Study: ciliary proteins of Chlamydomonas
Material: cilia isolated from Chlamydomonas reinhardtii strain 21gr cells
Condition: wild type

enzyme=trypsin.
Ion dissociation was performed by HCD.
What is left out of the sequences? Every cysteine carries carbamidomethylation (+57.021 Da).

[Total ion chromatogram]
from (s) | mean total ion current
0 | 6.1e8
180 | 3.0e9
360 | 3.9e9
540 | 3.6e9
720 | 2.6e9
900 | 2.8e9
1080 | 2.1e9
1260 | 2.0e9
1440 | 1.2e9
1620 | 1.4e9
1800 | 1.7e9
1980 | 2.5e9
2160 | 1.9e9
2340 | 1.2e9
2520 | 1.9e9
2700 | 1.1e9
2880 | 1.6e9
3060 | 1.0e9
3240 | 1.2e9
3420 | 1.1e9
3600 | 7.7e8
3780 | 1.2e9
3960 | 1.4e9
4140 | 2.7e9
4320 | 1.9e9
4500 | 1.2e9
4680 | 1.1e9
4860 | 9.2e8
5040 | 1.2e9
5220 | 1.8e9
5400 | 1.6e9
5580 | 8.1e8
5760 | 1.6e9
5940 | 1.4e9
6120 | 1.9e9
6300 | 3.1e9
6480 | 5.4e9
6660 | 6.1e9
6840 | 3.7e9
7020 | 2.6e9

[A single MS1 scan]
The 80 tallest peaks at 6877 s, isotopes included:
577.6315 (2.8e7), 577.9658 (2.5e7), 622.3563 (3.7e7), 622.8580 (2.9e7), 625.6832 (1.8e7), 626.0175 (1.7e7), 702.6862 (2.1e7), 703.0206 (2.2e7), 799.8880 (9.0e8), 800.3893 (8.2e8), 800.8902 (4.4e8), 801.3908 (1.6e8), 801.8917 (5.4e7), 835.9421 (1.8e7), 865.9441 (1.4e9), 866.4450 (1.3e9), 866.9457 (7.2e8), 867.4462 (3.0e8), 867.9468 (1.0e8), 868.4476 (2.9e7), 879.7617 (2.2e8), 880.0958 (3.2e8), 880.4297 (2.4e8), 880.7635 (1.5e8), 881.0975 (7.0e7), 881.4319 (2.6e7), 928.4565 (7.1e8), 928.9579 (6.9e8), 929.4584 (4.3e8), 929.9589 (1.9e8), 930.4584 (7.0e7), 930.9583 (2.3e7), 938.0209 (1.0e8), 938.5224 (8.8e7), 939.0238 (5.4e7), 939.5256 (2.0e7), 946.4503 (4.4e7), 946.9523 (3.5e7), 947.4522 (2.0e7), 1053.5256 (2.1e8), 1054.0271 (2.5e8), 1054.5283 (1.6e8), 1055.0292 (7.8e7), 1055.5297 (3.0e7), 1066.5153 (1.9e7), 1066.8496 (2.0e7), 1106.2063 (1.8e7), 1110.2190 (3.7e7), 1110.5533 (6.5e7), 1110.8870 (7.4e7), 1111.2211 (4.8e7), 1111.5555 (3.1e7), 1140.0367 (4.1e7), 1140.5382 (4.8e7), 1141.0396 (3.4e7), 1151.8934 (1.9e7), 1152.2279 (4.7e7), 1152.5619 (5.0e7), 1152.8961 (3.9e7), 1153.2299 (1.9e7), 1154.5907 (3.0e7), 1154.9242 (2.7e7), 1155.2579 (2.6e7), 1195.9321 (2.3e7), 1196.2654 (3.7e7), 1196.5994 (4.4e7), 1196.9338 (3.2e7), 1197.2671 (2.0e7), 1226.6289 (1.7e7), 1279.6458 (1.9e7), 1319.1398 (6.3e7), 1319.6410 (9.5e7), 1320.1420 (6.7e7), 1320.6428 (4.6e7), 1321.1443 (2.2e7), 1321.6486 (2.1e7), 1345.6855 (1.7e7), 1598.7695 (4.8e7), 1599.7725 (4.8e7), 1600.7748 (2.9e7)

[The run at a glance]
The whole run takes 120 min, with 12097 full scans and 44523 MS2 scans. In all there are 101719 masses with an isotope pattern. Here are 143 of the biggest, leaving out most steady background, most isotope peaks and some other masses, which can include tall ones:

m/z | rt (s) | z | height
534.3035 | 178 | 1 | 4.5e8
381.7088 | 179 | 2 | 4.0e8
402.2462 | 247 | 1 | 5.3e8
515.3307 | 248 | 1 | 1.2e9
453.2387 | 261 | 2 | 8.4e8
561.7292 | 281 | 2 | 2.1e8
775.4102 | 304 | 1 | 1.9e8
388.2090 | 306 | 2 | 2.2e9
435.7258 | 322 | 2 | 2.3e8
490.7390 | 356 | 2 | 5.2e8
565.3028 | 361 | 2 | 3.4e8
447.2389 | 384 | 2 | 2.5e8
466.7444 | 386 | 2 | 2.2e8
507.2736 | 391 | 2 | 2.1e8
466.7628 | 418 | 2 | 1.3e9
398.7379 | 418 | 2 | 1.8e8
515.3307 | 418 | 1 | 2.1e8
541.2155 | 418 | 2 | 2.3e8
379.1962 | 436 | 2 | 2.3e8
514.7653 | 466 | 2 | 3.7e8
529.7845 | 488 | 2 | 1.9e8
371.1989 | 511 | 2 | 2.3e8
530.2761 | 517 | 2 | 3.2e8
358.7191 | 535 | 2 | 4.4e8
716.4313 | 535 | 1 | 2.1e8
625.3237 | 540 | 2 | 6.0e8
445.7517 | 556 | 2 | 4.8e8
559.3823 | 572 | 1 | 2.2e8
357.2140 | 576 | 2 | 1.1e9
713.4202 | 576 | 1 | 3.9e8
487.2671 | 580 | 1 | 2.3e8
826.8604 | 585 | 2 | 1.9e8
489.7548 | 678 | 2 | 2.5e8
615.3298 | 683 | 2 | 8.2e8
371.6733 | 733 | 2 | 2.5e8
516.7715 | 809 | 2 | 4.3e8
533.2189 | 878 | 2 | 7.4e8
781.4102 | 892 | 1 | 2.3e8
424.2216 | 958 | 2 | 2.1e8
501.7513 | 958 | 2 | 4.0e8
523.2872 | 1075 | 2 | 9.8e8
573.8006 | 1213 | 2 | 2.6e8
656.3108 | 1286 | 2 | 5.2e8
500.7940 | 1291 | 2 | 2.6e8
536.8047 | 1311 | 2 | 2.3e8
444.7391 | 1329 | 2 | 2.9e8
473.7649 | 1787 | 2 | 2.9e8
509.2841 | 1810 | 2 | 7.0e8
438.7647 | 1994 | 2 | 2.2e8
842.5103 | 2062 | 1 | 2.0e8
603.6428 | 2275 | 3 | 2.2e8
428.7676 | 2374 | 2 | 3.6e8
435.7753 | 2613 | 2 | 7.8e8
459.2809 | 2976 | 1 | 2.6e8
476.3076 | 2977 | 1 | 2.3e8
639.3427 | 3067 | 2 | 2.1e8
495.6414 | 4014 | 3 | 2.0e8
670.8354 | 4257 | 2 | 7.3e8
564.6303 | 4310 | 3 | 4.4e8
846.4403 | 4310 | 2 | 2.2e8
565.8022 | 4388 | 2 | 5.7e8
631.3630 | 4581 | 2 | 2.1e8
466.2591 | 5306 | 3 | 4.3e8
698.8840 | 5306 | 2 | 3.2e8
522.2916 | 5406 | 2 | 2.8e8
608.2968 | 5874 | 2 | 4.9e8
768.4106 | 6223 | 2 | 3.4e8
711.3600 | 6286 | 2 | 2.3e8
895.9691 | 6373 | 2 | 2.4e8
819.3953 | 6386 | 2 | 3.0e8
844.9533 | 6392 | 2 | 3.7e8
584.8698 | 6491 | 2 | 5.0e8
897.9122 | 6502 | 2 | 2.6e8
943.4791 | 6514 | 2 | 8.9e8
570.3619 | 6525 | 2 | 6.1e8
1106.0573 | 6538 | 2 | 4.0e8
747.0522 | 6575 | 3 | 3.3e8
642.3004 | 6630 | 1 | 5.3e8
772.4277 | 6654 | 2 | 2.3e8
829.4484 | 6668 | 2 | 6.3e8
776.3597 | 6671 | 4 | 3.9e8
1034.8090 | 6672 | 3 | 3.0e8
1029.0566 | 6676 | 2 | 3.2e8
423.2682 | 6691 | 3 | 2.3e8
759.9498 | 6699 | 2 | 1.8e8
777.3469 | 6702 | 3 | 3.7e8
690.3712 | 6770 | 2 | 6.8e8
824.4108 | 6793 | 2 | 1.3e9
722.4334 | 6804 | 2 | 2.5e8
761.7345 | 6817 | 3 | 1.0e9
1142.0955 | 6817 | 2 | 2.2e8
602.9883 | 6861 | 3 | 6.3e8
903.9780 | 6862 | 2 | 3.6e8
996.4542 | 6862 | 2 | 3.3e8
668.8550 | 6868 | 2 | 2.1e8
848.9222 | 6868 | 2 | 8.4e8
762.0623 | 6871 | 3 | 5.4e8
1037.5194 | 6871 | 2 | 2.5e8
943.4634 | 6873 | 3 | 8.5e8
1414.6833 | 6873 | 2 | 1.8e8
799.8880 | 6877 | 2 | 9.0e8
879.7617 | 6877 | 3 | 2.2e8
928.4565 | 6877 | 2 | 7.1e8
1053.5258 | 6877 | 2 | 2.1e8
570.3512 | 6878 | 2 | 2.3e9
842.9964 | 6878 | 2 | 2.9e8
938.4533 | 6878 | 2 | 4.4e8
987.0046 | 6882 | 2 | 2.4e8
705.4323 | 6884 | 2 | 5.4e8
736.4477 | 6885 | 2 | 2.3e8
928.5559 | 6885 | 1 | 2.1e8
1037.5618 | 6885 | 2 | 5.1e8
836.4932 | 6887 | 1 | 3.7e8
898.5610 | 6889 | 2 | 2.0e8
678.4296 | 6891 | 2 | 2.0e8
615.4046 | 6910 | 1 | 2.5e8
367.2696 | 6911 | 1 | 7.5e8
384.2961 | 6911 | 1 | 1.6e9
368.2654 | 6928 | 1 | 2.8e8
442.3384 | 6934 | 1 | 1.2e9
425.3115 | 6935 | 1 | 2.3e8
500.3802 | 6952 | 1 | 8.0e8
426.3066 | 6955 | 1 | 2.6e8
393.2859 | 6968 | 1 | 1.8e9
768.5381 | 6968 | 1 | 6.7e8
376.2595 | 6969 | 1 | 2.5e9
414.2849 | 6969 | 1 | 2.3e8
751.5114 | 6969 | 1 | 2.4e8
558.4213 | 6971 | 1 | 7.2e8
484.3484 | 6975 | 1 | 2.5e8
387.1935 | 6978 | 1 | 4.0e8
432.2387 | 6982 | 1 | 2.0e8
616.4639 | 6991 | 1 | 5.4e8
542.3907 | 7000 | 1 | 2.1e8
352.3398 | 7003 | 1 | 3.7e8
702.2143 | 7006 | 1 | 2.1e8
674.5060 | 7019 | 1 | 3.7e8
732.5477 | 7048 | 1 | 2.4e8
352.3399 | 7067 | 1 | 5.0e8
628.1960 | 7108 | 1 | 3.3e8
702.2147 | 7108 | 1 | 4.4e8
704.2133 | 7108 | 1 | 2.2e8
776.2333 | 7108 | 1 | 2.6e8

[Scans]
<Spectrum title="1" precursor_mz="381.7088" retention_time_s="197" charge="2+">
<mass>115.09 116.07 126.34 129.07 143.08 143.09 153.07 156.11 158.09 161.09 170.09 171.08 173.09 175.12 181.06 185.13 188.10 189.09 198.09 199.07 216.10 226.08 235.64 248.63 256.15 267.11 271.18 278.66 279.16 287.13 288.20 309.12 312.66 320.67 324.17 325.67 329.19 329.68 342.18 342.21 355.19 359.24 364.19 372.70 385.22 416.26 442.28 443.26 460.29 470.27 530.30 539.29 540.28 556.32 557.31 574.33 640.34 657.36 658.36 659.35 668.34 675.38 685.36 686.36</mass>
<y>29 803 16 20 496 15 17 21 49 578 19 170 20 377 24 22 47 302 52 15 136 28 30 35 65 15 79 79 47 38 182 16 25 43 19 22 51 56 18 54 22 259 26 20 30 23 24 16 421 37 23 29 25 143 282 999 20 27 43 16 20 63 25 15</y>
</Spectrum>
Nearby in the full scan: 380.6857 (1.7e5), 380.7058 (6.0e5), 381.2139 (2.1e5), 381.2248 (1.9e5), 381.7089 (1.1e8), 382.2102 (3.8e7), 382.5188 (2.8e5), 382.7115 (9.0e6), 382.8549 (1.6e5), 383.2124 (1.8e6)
Assignment: STNTALR 0.99
Fragment annotation: 158.09 y1-NH3, 161.09 a2, 171.08 b2-H2O, 173.09 TA internal, 175.12 y1, 185.13 AL internal, 188.10 TN-CO internal, 189.09 b2, 198.09 TN-H2O internal, 216.10 TN internal, 271.18 y2-NH3, 278.66 y5-H2O²⁺, 279.16 y5-NH3²⁺, 287.13 NTA internal, 288.20 y2, 329.19 y6-H2O²⁺, 329.68 y6-NH3²⁺, 342.21 y3-NH3, 359.24 y3, 372.70 prec-H2O²⁺, 442.28 y4-H2O, 443.26 y4-NH3, 460.29 y4, 556.32 y5-H2O, 557.31 y5-NH3, 574.33 y5, 657.36 y6-H2O, 658.36 y6-NH3, 675.38 y6

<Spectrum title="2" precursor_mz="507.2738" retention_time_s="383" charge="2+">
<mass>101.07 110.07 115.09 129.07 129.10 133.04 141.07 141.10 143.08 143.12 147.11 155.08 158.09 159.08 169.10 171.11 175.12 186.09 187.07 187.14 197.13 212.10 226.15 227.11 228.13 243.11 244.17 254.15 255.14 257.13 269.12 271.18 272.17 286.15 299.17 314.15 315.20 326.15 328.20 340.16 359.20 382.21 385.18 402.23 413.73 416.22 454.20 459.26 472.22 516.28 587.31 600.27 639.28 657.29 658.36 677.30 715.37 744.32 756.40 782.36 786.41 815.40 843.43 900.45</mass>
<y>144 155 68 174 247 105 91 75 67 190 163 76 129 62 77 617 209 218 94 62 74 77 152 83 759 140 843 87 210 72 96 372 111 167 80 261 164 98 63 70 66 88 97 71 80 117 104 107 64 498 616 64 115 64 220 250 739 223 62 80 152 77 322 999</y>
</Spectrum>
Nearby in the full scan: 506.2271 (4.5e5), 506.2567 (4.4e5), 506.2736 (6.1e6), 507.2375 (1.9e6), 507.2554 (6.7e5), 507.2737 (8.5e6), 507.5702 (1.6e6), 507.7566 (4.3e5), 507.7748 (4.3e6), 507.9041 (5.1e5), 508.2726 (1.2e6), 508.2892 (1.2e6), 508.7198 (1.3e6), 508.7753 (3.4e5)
Assignment: IGGAGAAGGSAPK 0.99
Fragment annotation: 101.07 GA-CO internal, 115.09 AA-CO internal, 129.07 GA internal, 129.10 y1-H2O, 141.07 SA-H2O internal, 141.10 AP-CO internal, 143.08 AA internal, 143.12 a2, 147.11 y1, 159.08 SA internal, 169.10 AP internal, 171.11 b2, 186.09 GGA internal, 226.15 y2-H2O, 228.13 b3, 243.11 GGAG internal, 244.17 y2, 257.13 GAGA internal, 271.18 a4, 299.17 b4, 315.20 y3, 402.23 y4, 459.26 y5, 516.28 y6, 587.31 y7, 658.36 y8, 715.37 y9, 786.41 y10, 843.43 y11, 900.45 y12

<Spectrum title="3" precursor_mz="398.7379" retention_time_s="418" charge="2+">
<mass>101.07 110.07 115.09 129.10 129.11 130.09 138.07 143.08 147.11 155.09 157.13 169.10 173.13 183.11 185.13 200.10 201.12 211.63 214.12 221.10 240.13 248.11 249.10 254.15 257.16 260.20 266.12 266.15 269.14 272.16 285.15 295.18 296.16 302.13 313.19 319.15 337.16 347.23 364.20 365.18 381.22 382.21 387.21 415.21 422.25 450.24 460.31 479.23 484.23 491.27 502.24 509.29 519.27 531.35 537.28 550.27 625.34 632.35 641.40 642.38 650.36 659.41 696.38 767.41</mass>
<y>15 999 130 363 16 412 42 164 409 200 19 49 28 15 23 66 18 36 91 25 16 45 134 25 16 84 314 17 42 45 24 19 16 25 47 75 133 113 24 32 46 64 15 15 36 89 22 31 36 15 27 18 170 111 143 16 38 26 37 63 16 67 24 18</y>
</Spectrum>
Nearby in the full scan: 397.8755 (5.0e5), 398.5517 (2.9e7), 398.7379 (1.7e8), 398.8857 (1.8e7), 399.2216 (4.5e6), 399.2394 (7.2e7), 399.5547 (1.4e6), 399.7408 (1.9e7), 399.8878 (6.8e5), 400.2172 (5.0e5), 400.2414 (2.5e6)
Assignment: HQAISLK 0.99
Fragment annotation: 101.07 immonium Q, 110.07 immonium H, 129.10 y1-H2O, 130.09 y1-NH3, 147.11 y1, 157.13 AI-CO internal, 173.13 IS-CO internal, 183.11 IS-H2O internal, 185.13 AI internal, 200.10 QA internal, 201.12 IS internal, 248.11 b2-H2O, 249.10 b2-NH3, 254.15 AIS-H2O internal, 260.20 y2, 266.12 b2, 269.14 b5²⁺, 272.16 AIS internal, 313.19 QAI internal, 319.15 b3-H2O, 337.16 b3, 347.23 y3, 422.25 a4, 450.24 b4, 460.31 y4, 509.29 a5, 519.27 b5-H2O, 531.35 y5, 537.28 b5, 632.35 b6-H2O, 641.40 y6-H2O, 642.38 y6-NH3, 650.36 b6, 659.41 y6

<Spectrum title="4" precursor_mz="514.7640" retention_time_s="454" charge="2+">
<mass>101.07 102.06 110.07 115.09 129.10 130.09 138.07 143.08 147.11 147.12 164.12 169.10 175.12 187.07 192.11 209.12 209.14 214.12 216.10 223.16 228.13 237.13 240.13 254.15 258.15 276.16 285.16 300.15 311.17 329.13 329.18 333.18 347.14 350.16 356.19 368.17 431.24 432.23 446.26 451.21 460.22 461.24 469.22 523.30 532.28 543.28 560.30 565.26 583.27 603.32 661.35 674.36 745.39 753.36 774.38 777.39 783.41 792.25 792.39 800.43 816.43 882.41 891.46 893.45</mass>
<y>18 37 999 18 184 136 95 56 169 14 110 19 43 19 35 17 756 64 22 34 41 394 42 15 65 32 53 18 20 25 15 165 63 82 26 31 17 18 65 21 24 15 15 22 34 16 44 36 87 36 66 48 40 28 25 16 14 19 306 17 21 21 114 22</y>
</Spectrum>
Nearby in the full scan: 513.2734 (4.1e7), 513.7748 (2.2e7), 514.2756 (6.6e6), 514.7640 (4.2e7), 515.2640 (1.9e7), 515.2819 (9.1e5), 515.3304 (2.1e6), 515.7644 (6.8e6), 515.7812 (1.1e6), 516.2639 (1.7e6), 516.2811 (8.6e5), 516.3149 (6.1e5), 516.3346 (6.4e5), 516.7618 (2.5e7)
Assignment: HVMTNLGEK 0.99
Fragment annotation: 102.06 immonium E, 110.07 immonium H, 129.10 y1-H2O, 130.09 y1-NH3, 147.11 y1, 187.07 GE internal, 209.14 a2, 216.10 TN internal, 228.13 NL internal, 237.13 b2, 258.15 y2-H2O, 276.16 y2, 285.16 NLG internal, 300.15 LGE internal, 311.17 TNL-H2O internal, 329.13 MTN-H2O internal, 329.18 TNL internal, 333.18 y3, 347.14 MTN internal, 350.16 b3-H2O, 368.17 b3, 446.26 y4, 451.21 b4-H2O, 460.22 MTNL internal, 469.22 b4, 543.28 y5-NH3, 560.30 y5, 565.26 b5-H2O, 583.27 b5, 661.35 y6, 753.36 b7, 774.38 y7-H2O, 792.39 y7, 882.41 b8, 891.46 y8

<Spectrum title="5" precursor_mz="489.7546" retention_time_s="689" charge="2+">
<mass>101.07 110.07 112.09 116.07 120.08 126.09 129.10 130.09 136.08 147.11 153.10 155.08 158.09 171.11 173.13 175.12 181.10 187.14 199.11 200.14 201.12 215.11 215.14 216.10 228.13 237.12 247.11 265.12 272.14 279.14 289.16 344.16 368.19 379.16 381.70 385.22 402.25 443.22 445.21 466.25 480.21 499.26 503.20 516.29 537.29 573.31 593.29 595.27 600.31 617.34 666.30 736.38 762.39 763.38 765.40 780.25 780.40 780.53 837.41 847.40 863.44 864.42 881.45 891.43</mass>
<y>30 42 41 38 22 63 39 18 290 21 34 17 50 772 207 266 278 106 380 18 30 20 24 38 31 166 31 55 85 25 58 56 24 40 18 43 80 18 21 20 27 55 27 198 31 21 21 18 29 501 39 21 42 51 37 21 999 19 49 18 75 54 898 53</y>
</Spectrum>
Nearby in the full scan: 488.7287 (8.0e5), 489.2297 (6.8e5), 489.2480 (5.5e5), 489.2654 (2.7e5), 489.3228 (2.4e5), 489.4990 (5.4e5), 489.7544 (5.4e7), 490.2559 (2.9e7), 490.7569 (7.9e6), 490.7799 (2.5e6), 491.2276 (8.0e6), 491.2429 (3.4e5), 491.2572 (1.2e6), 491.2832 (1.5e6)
Assignment: PTYTNLNR 0.99
Fragment annotation: 112.09 immonium R-NH3, 136.08 immonium Y, 158.09 y1-NH3, 171.11 a2, 175.12 y1, 181.10 b2-H2O, 199.11 b2, 200.14 NL-CO internal, 216.10 TN internal, 228.13 NL internal, 237.12 TY-CO internal, 247.11 TY-H2O internal, 265.12 TY internal, 272.14 y2-NH3, 289.16 y2, 344.16 b3-H2O, 379.16 YTN internal, 381.70 y6-H2O²⁺, 385.22 y3-NH3, 402.25 y3, 445.21 b4-H2O, 480.21 TYTN internal, 499.26 y4-NH3, 516.29 y4, 600.31 y5-NH3, 617.34 y5, 762.39 y6-H2O, 763.38 y6-NH3, 780.40 y6, 863.44 y7-H2O, 864.42 y7-NH3, 881.45 y7

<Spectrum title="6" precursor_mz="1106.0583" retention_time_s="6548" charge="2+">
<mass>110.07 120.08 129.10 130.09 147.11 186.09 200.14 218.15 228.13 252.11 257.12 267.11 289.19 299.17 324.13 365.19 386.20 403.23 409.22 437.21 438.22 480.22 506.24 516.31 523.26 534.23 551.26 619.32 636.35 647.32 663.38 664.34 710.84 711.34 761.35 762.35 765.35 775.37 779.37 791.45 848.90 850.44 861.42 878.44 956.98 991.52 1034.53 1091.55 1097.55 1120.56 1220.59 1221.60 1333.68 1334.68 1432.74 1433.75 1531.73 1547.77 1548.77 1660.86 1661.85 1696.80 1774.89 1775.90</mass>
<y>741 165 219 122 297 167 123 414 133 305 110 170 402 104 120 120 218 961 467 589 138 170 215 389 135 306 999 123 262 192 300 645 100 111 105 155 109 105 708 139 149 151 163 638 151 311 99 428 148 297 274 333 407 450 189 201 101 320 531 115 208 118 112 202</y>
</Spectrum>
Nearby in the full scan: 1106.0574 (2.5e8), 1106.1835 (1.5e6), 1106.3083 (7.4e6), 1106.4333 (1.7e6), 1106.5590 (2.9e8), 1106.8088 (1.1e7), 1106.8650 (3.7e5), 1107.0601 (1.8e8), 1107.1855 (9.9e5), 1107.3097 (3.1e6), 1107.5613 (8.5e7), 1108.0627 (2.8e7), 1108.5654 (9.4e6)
Assignment: LGEHNIDVLEGNEQFINAAK 0.99
Fragment annotation: 110.07 immonium H, 120.08 immonium F, 129.10 y1-H2O, 130.09 y1-NH3, 147.11 y1, 186.09 NA internal, 200.14 y2-H2O, 218.15 y2, 228.13 NI internal, 252.11 HN internal, 257.12 NAA internal, 267.11 EH internal, 289.19 y3, 299.17 INA internal, 324.13 GEH internal, 365.19 HNI internal, 386.20 y4-NH3, 403.23 y4, 409.22 a4, 437.21 b4, 480.22 HNID internal, 516.31 y5, 523.26 a5, 534.23 b5-NH3, 551.26 b5, 636.35 a6, 647.32 b6-NH3, 663.38 y6, 664.34 b6, 710.84 b13²⁺, 711.34 b13²⁺ 13C, 761.35 b7-H2O, 762.35 b7-NH3, 779.37 b7, 791.45 y7, 850.44 a8, 878.44 b8, 991.52 b9, 1034.53 y9, 1091.55 y10, 1097.55 prec-NH3²⁺, 1120.56 b10, 1220.59 y11, 1221.60 y11 13C, 1333.68 y12, 1334.68 y12 13C, 1432.74 y13, 1433.75 y13 13C, 1547.77 y14, 1548.77 y14 13C, 1660.86 y15, 1661.85 y15 13C, 1774.89 y16, 1775.90 y16 13C

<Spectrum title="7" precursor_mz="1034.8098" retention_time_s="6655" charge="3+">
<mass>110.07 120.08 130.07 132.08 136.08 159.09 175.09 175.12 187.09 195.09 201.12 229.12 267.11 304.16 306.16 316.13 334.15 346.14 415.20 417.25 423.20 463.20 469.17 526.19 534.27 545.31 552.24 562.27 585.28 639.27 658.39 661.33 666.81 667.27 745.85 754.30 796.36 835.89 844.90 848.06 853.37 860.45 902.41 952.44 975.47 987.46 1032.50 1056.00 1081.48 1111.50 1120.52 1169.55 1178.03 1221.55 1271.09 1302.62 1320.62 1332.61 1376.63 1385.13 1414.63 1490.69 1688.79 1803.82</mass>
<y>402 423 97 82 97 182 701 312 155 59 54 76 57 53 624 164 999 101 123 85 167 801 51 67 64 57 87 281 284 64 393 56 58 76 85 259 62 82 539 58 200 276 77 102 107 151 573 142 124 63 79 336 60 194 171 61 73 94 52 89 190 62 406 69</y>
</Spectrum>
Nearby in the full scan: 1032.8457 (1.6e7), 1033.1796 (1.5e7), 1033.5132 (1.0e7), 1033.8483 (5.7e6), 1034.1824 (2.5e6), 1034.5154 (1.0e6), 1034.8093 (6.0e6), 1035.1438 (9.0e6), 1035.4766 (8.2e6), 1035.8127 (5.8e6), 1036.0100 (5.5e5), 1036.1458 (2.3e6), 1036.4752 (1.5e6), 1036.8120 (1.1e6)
Assignment: FWEVVSDEHGIDPTGTYHGDSDLQLER 0.99
Fragment annotation: 110.07 immonium H, 120.08 immonium F, 136.08 immonium Y, 159.09 immonium W, 175.12 y1, 195.09 HG internal, 201.12 EV-CO internal, 229.12 EV internal, 267.11 EH internal, 304.16 y2, 306.16 a2, 316.13 WE internal, 334.15 b2, 415.20 WEV internal, 417.25 y3, 423.20 HGID internal, 463.20 b3, 469.17 SDEH internal, 534.27 a4, 545.31 y4, 562.27 b4, 585.28 y10²⁺, 658.39 y5, 661.33 b5, 666.81 y11²⁺, 745.85 y13²⁺, 796.36 y14²⁺, 835.89 y15-H2O²⁺, 844.90 y15²⁺, 860.45 y7, 902.41 y16²⁺, 975.47 y8, 987.46 y18²⁺, 1032.50 y9, 1056.00 y19²⁺, 1120.52 y20²⁺, 1169.55 y10, 1178.03 y21²⁺, 1221.55 y22²⁺, 1271.09 y23²⁺, 1320.62 y24²⁺, 1332.61 y11, 1376.63 y25-NH3²⁺, 1385.13 y25²⁺, 1414.63 b12, 1490.69 y13, 1688.79 y15, 1803.82 y16

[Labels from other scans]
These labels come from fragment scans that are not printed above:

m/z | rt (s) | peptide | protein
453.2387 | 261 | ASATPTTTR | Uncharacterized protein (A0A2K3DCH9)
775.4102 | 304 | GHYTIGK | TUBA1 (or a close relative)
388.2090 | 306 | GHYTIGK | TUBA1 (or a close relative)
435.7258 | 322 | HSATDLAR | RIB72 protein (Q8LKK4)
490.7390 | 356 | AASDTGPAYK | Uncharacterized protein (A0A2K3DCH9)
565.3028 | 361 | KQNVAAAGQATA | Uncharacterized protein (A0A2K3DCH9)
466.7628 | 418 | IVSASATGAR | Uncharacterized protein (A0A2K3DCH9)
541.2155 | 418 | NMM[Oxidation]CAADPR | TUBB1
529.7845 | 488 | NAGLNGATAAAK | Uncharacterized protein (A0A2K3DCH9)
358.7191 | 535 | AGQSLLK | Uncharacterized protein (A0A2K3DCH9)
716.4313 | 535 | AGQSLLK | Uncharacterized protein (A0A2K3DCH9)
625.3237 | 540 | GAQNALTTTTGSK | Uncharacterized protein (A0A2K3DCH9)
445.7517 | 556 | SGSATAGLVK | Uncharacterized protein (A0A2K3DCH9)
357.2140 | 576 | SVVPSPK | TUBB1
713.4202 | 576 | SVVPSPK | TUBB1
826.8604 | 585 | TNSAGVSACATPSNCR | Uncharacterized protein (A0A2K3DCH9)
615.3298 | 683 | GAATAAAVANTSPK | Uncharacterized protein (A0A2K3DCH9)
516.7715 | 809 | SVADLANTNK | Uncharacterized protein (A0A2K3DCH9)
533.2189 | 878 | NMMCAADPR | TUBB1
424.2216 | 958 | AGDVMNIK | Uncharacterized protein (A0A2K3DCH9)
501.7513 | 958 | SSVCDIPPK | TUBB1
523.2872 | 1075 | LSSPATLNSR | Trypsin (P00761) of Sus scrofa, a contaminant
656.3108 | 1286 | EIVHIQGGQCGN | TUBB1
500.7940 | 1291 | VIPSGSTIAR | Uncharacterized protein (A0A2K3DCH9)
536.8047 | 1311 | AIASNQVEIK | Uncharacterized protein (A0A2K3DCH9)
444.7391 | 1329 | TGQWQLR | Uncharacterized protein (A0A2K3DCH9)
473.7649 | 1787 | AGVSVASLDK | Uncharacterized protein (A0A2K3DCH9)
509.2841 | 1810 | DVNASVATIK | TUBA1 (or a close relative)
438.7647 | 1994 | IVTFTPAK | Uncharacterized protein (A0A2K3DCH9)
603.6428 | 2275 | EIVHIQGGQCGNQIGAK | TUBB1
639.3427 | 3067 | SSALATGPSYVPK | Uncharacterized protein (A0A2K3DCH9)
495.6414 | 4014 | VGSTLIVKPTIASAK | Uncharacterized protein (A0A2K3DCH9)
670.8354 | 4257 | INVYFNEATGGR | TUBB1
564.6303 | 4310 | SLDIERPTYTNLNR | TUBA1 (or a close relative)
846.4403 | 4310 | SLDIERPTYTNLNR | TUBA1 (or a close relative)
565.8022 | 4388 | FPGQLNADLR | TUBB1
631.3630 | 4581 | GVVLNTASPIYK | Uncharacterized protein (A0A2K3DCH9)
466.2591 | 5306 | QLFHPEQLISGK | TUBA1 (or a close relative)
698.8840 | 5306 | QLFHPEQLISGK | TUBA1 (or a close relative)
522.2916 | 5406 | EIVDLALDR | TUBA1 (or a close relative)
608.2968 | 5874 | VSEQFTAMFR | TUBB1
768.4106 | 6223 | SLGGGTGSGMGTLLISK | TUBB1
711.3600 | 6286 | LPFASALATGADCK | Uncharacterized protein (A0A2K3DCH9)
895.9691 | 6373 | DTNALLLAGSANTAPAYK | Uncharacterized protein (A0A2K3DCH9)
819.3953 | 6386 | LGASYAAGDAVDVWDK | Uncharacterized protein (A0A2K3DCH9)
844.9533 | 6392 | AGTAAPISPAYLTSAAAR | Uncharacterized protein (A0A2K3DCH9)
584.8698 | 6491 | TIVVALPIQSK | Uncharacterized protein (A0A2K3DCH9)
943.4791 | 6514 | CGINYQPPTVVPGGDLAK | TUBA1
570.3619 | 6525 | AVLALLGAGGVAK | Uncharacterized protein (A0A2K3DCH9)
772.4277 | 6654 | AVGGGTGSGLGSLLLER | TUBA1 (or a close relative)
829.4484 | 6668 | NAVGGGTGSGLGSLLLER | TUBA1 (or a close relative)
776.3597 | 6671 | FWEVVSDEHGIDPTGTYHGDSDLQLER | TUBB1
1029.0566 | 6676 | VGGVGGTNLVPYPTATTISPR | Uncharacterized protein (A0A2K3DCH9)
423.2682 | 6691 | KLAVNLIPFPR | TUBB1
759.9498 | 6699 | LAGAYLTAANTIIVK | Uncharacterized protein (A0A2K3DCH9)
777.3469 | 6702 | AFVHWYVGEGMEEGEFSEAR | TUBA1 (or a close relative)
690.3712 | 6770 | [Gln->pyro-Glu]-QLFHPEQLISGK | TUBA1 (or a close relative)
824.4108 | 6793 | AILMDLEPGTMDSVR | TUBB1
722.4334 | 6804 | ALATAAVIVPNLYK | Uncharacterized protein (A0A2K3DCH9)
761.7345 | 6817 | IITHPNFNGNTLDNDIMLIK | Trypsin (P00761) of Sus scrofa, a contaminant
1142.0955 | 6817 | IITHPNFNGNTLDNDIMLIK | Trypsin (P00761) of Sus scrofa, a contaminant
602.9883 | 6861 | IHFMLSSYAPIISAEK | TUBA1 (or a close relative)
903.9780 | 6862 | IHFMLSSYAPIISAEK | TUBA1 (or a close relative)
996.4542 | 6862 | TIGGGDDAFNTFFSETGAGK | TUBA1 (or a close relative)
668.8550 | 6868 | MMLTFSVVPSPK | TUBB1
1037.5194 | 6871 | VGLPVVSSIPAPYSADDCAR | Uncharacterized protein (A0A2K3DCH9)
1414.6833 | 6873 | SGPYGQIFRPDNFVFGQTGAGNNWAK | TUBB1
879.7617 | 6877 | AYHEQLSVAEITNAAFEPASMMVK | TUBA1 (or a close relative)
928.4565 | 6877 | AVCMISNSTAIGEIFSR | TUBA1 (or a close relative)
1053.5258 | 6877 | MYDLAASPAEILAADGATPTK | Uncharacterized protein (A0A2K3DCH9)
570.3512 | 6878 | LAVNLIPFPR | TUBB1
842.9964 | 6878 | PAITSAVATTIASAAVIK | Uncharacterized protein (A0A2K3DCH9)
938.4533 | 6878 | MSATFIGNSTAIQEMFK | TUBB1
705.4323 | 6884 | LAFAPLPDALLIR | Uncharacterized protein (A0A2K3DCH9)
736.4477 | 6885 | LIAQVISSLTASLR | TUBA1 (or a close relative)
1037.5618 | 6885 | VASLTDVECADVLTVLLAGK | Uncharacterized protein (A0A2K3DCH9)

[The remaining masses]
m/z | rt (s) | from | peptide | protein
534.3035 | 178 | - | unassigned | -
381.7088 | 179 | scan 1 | STNTALR | Uncharacterized protein (A0A2K3DCH9)
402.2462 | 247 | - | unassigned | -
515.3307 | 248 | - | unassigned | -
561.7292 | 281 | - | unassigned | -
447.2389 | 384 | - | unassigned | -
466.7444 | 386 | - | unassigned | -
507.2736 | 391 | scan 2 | IGGAGAAGGSAPK | PHOT
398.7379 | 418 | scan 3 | HQAISLK | RIB72 protein (Q8LKK4)
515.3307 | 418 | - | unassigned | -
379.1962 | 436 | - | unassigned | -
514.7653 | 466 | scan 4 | HVMTNLGEK | Calmodulin (P04352)
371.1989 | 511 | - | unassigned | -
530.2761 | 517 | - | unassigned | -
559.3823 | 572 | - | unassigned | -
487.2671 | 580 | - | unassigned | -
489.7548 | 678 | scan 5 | PTYTNLNR | TUBA1 (or a close relative)
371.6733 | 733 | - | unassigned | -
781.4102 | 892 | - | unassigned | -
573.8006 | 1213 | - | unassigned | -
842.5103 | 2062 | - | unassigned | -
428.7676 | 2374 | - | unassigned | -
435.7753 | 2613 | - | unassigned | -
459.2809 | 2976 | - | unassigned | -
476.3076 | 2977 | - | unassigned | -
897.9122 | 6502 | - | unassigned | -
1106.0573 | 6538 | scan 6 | LGEHNIDVLEGNEQFINAAK | Trypsin (P00761) of Sus scrofa, a contaminant
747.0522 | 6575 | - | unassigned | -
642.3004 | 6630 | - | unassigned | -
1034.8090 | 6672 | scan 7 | FWEVVSDEHGIDPTGTYHGDSDLQLER | TUBB1
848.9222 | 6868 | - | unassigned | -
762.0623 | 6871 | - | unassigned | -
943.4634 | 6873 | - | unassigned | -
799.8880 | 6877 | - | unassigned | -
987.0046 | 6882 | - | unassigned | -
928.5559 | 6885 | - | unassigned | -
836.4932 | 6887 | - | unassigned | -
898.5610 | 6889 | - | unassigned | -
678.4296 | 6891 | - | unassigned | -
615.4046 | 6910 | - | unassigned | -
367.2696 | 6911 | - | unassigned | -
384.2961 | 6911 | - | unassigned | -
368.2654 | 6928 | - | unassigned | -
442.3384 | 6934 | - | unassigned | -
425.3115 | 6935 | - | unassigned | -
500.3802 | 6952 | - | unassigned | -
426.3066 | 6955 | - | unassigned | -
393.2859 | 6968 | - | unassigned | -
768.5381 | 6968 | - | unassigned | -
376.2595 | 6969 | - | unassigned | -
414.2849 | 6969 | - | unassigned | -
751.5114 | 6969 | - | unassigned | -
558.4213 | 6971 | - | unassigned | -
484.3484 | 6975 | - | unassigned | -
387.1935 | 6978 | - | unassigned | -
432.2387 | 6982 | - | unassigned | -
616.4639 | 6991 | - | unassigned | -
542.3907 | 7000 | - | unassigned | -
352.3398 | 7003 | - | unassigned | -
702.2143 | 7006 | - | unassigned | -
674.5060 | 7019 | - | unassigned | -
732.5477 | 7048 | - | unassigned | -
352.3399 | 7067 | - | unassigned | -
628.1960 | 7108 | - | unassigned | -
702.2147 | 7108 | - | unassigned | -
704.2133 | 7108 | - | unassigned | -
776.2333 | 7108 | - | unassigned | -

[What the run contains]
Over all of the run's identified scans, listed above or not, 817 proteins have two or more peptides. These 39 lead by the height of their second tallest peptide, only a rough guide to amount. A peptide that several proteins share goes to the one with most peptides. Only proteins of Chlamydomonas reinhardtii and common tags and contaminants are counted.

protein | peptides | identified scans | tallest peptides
Tubulin beta-1/beta-2 chain (TUBB1, P04690) | 92 | 511 | 2.3e9 1.4e9 1.3e9
Trypsin (P00761, Sus scrofa), a common contaminant | 20 | 85 | 1.7e9 1.2e9 1.0e9
Tubulin alpha-1 chain (TUBA1, P09204) | 68 | 335 | 2.2e9 8.9e8 7.6e8
Uncharacterized protein (CHLRE_09g392867v5, A0A2K3DCH9) | 259 | 996 | 1.3e9 8.4e8 8.2e8
RIB72 protein (CHLRE_02g091700v5, Q8LKK4) | 32 | 103 | 2.3e8 1.8e8 1.6e8
adenylate kinase (CHLRE_01g029750v5, A0A2K3E6L7) | 25 | 84 | 3.9e8 1.6e8 1.5e8
Keratin, type II cytoskeletal 1 (KRT1, P04264, Homo sapiens), a common contaminant | 40 | 143 | 1.7e8 1.3e8 1.1e8
phosphopyruvate hydratase (CHLRE_12g513200v5, A8JH98) | 17 | 71 | 1.6e8 1.2e8 1.1e8
Calmodulin (P04352) | 13 | 55 | 3.7e8 1.0e8 8.9e7
Flagellar associated protein (CHLRE_14g614850v5, A0A2K3CXH6) | 102 | 367 | 1.5e8 9.6e7 9.5e7
Keratin, type I cytoskeletal 9 (KRT9, P35527, Homo sapiens), a common contaminant | 30 | 118 | 1.6e8 9.4e7 9.4e7
Phototropin (PHOT, Q8LPD9) | 22 | 82 | 2.1e8 8.2e7 5.9e7
Fungal lipase-type domain-containing protein (CHLRE_09g390615v5, A0A2K3DE56) | 33 | 141 | 1.1e8 8.0e7 6.0e7
EF-hand domain-containing protein (CHLRE_10g466650v5, A8I1S7) | 22 | 91 | 8.3e7 7.7e7 5.0e7
Tyrosine-protein kinase ephrin type A/B receptor-like domain-containing protein (CHLRE_16g650600v5, A8J9H7) | 54 | 162 | 8.1e7 7.5e7 6.6e7
Tektin (CHLREDRAFT_24358, A8J8F6) | 19 | 54 | 1.1e8 7.1e7 6.6e7
Elongation factor Tu, chloroplastic (CHLRE_12g498600v5, A0A2K3D3E1) | 36 | 122 | 7.9e7 6.5e7 5.6e7
Sperm-associated antigen 6 (CHLRE_09g394251v5, A0A2K3DEG1) | 22 | 76 | 1.4e8 6.5e7 6.4e7
Dynein alpha chain, flagellar outer arm (ODA11, Q39610) | 181 | 545 | 8.3e7 6.2e7 5.2e7
Cilia- and flagella-associated protein 52 (CFAP52, A8ILK1) | 27 | 108 | 7.3e7 6.2e7 4.5e7
Flagellar radial spoke protein 3 (RSP3, P12759) | 17 | 46 | 9.8e7 6.1e7 3.5e7
Outer dynein arm protein 1 (ODA1, A8JF70) | 24 | 56 | 7.1e7 6.0e7 4.5e7
PAS domain-containing protein (CHLRE_08g362100v5, A0A2K3DGM5) | 57 | 161 | 6.1e7 5.9e7 5.0e7
Uncharacterized protein (CHLRE_02g142126v5, A8JDK1) | 19 | 68 | 8.7e7 5.9e7 5.7e7
Dynein 8 kDa light chain, flagellar outer arm (Q39580) | 7 | 24 | 5.8e7 5.8e7 1.7e7
Cilia- and flagella-associated protein 77 (CFAP77, A8IB22) | 21 | 75 | 8.2e7 5.7e7 2.8e7
Protein Flattop homolog (CFAP126, A8IVJ1) | 10 | 35 | 1.3e8 5.5e7 3.0e7
Dynein, 78 kDa intermediate chain, flagellar outer arm (ODA9, Q39578) | 25 | 56 | 7.1e7 5.2e7 2.9e7
Dynein beta chain, flagellar outer arm (ODA4, Q39565) | 182 | 529 | 5.4e7 5.1e7 5.0e7
FAS1 domain-containing protein (CHLRE_09g394200v5, A0A2K3DDA0) | 20 | 54 | 4.9e7 4.8e7 2.1e7
Uncharacterized protein (CHLRE_10g424250v5, A8ICC1) | 15 | 55 | 7.7e7 4.7e7 2.1e7
ADP-ribosylation factor (CHLRE_02g142687v5, A8IL29) | 8 | 33 | 6.6e7 4.7e7 4.0e7
Pherophorin domain-containing protein (CHLRE_06g258800v5, A0A2K3DMI5) | 22 | 55 | 5.2e7 4.5e7 4.1e7
Keratin, type I cytoskeletal 10 (KRT10, P13645, Homo sapiens), a common contaminant | 28 | 88 | 6.1e7 4.1e7 3.0e7
Uncharacterized protein (CHLRE_12g531800v5, A8IVW2) | 21 | 70 | 9.1e7 4.1e7 3.8e7
Flagellar protofilament ribbon protein (RIB43a, Q9M6B0) | 19 | 52 | 5.9e7 4.1e7 3.6e7
Parkin-co-regulated gene product (PACRG, B1B601) | 15 | 55 | 4.6e7 4.0e7 2.5e7
Cilia- and flagella-associated protein 20 (CFAP20, A8IU92) | 16 | 49 | 6.2e7 3.8e7 3.8e7
Flagellar associated protein (CHLRE_03g171900v5, A0A2K3DX53) | 17 | 33 | 4.9e7 3.8e7 2.8e7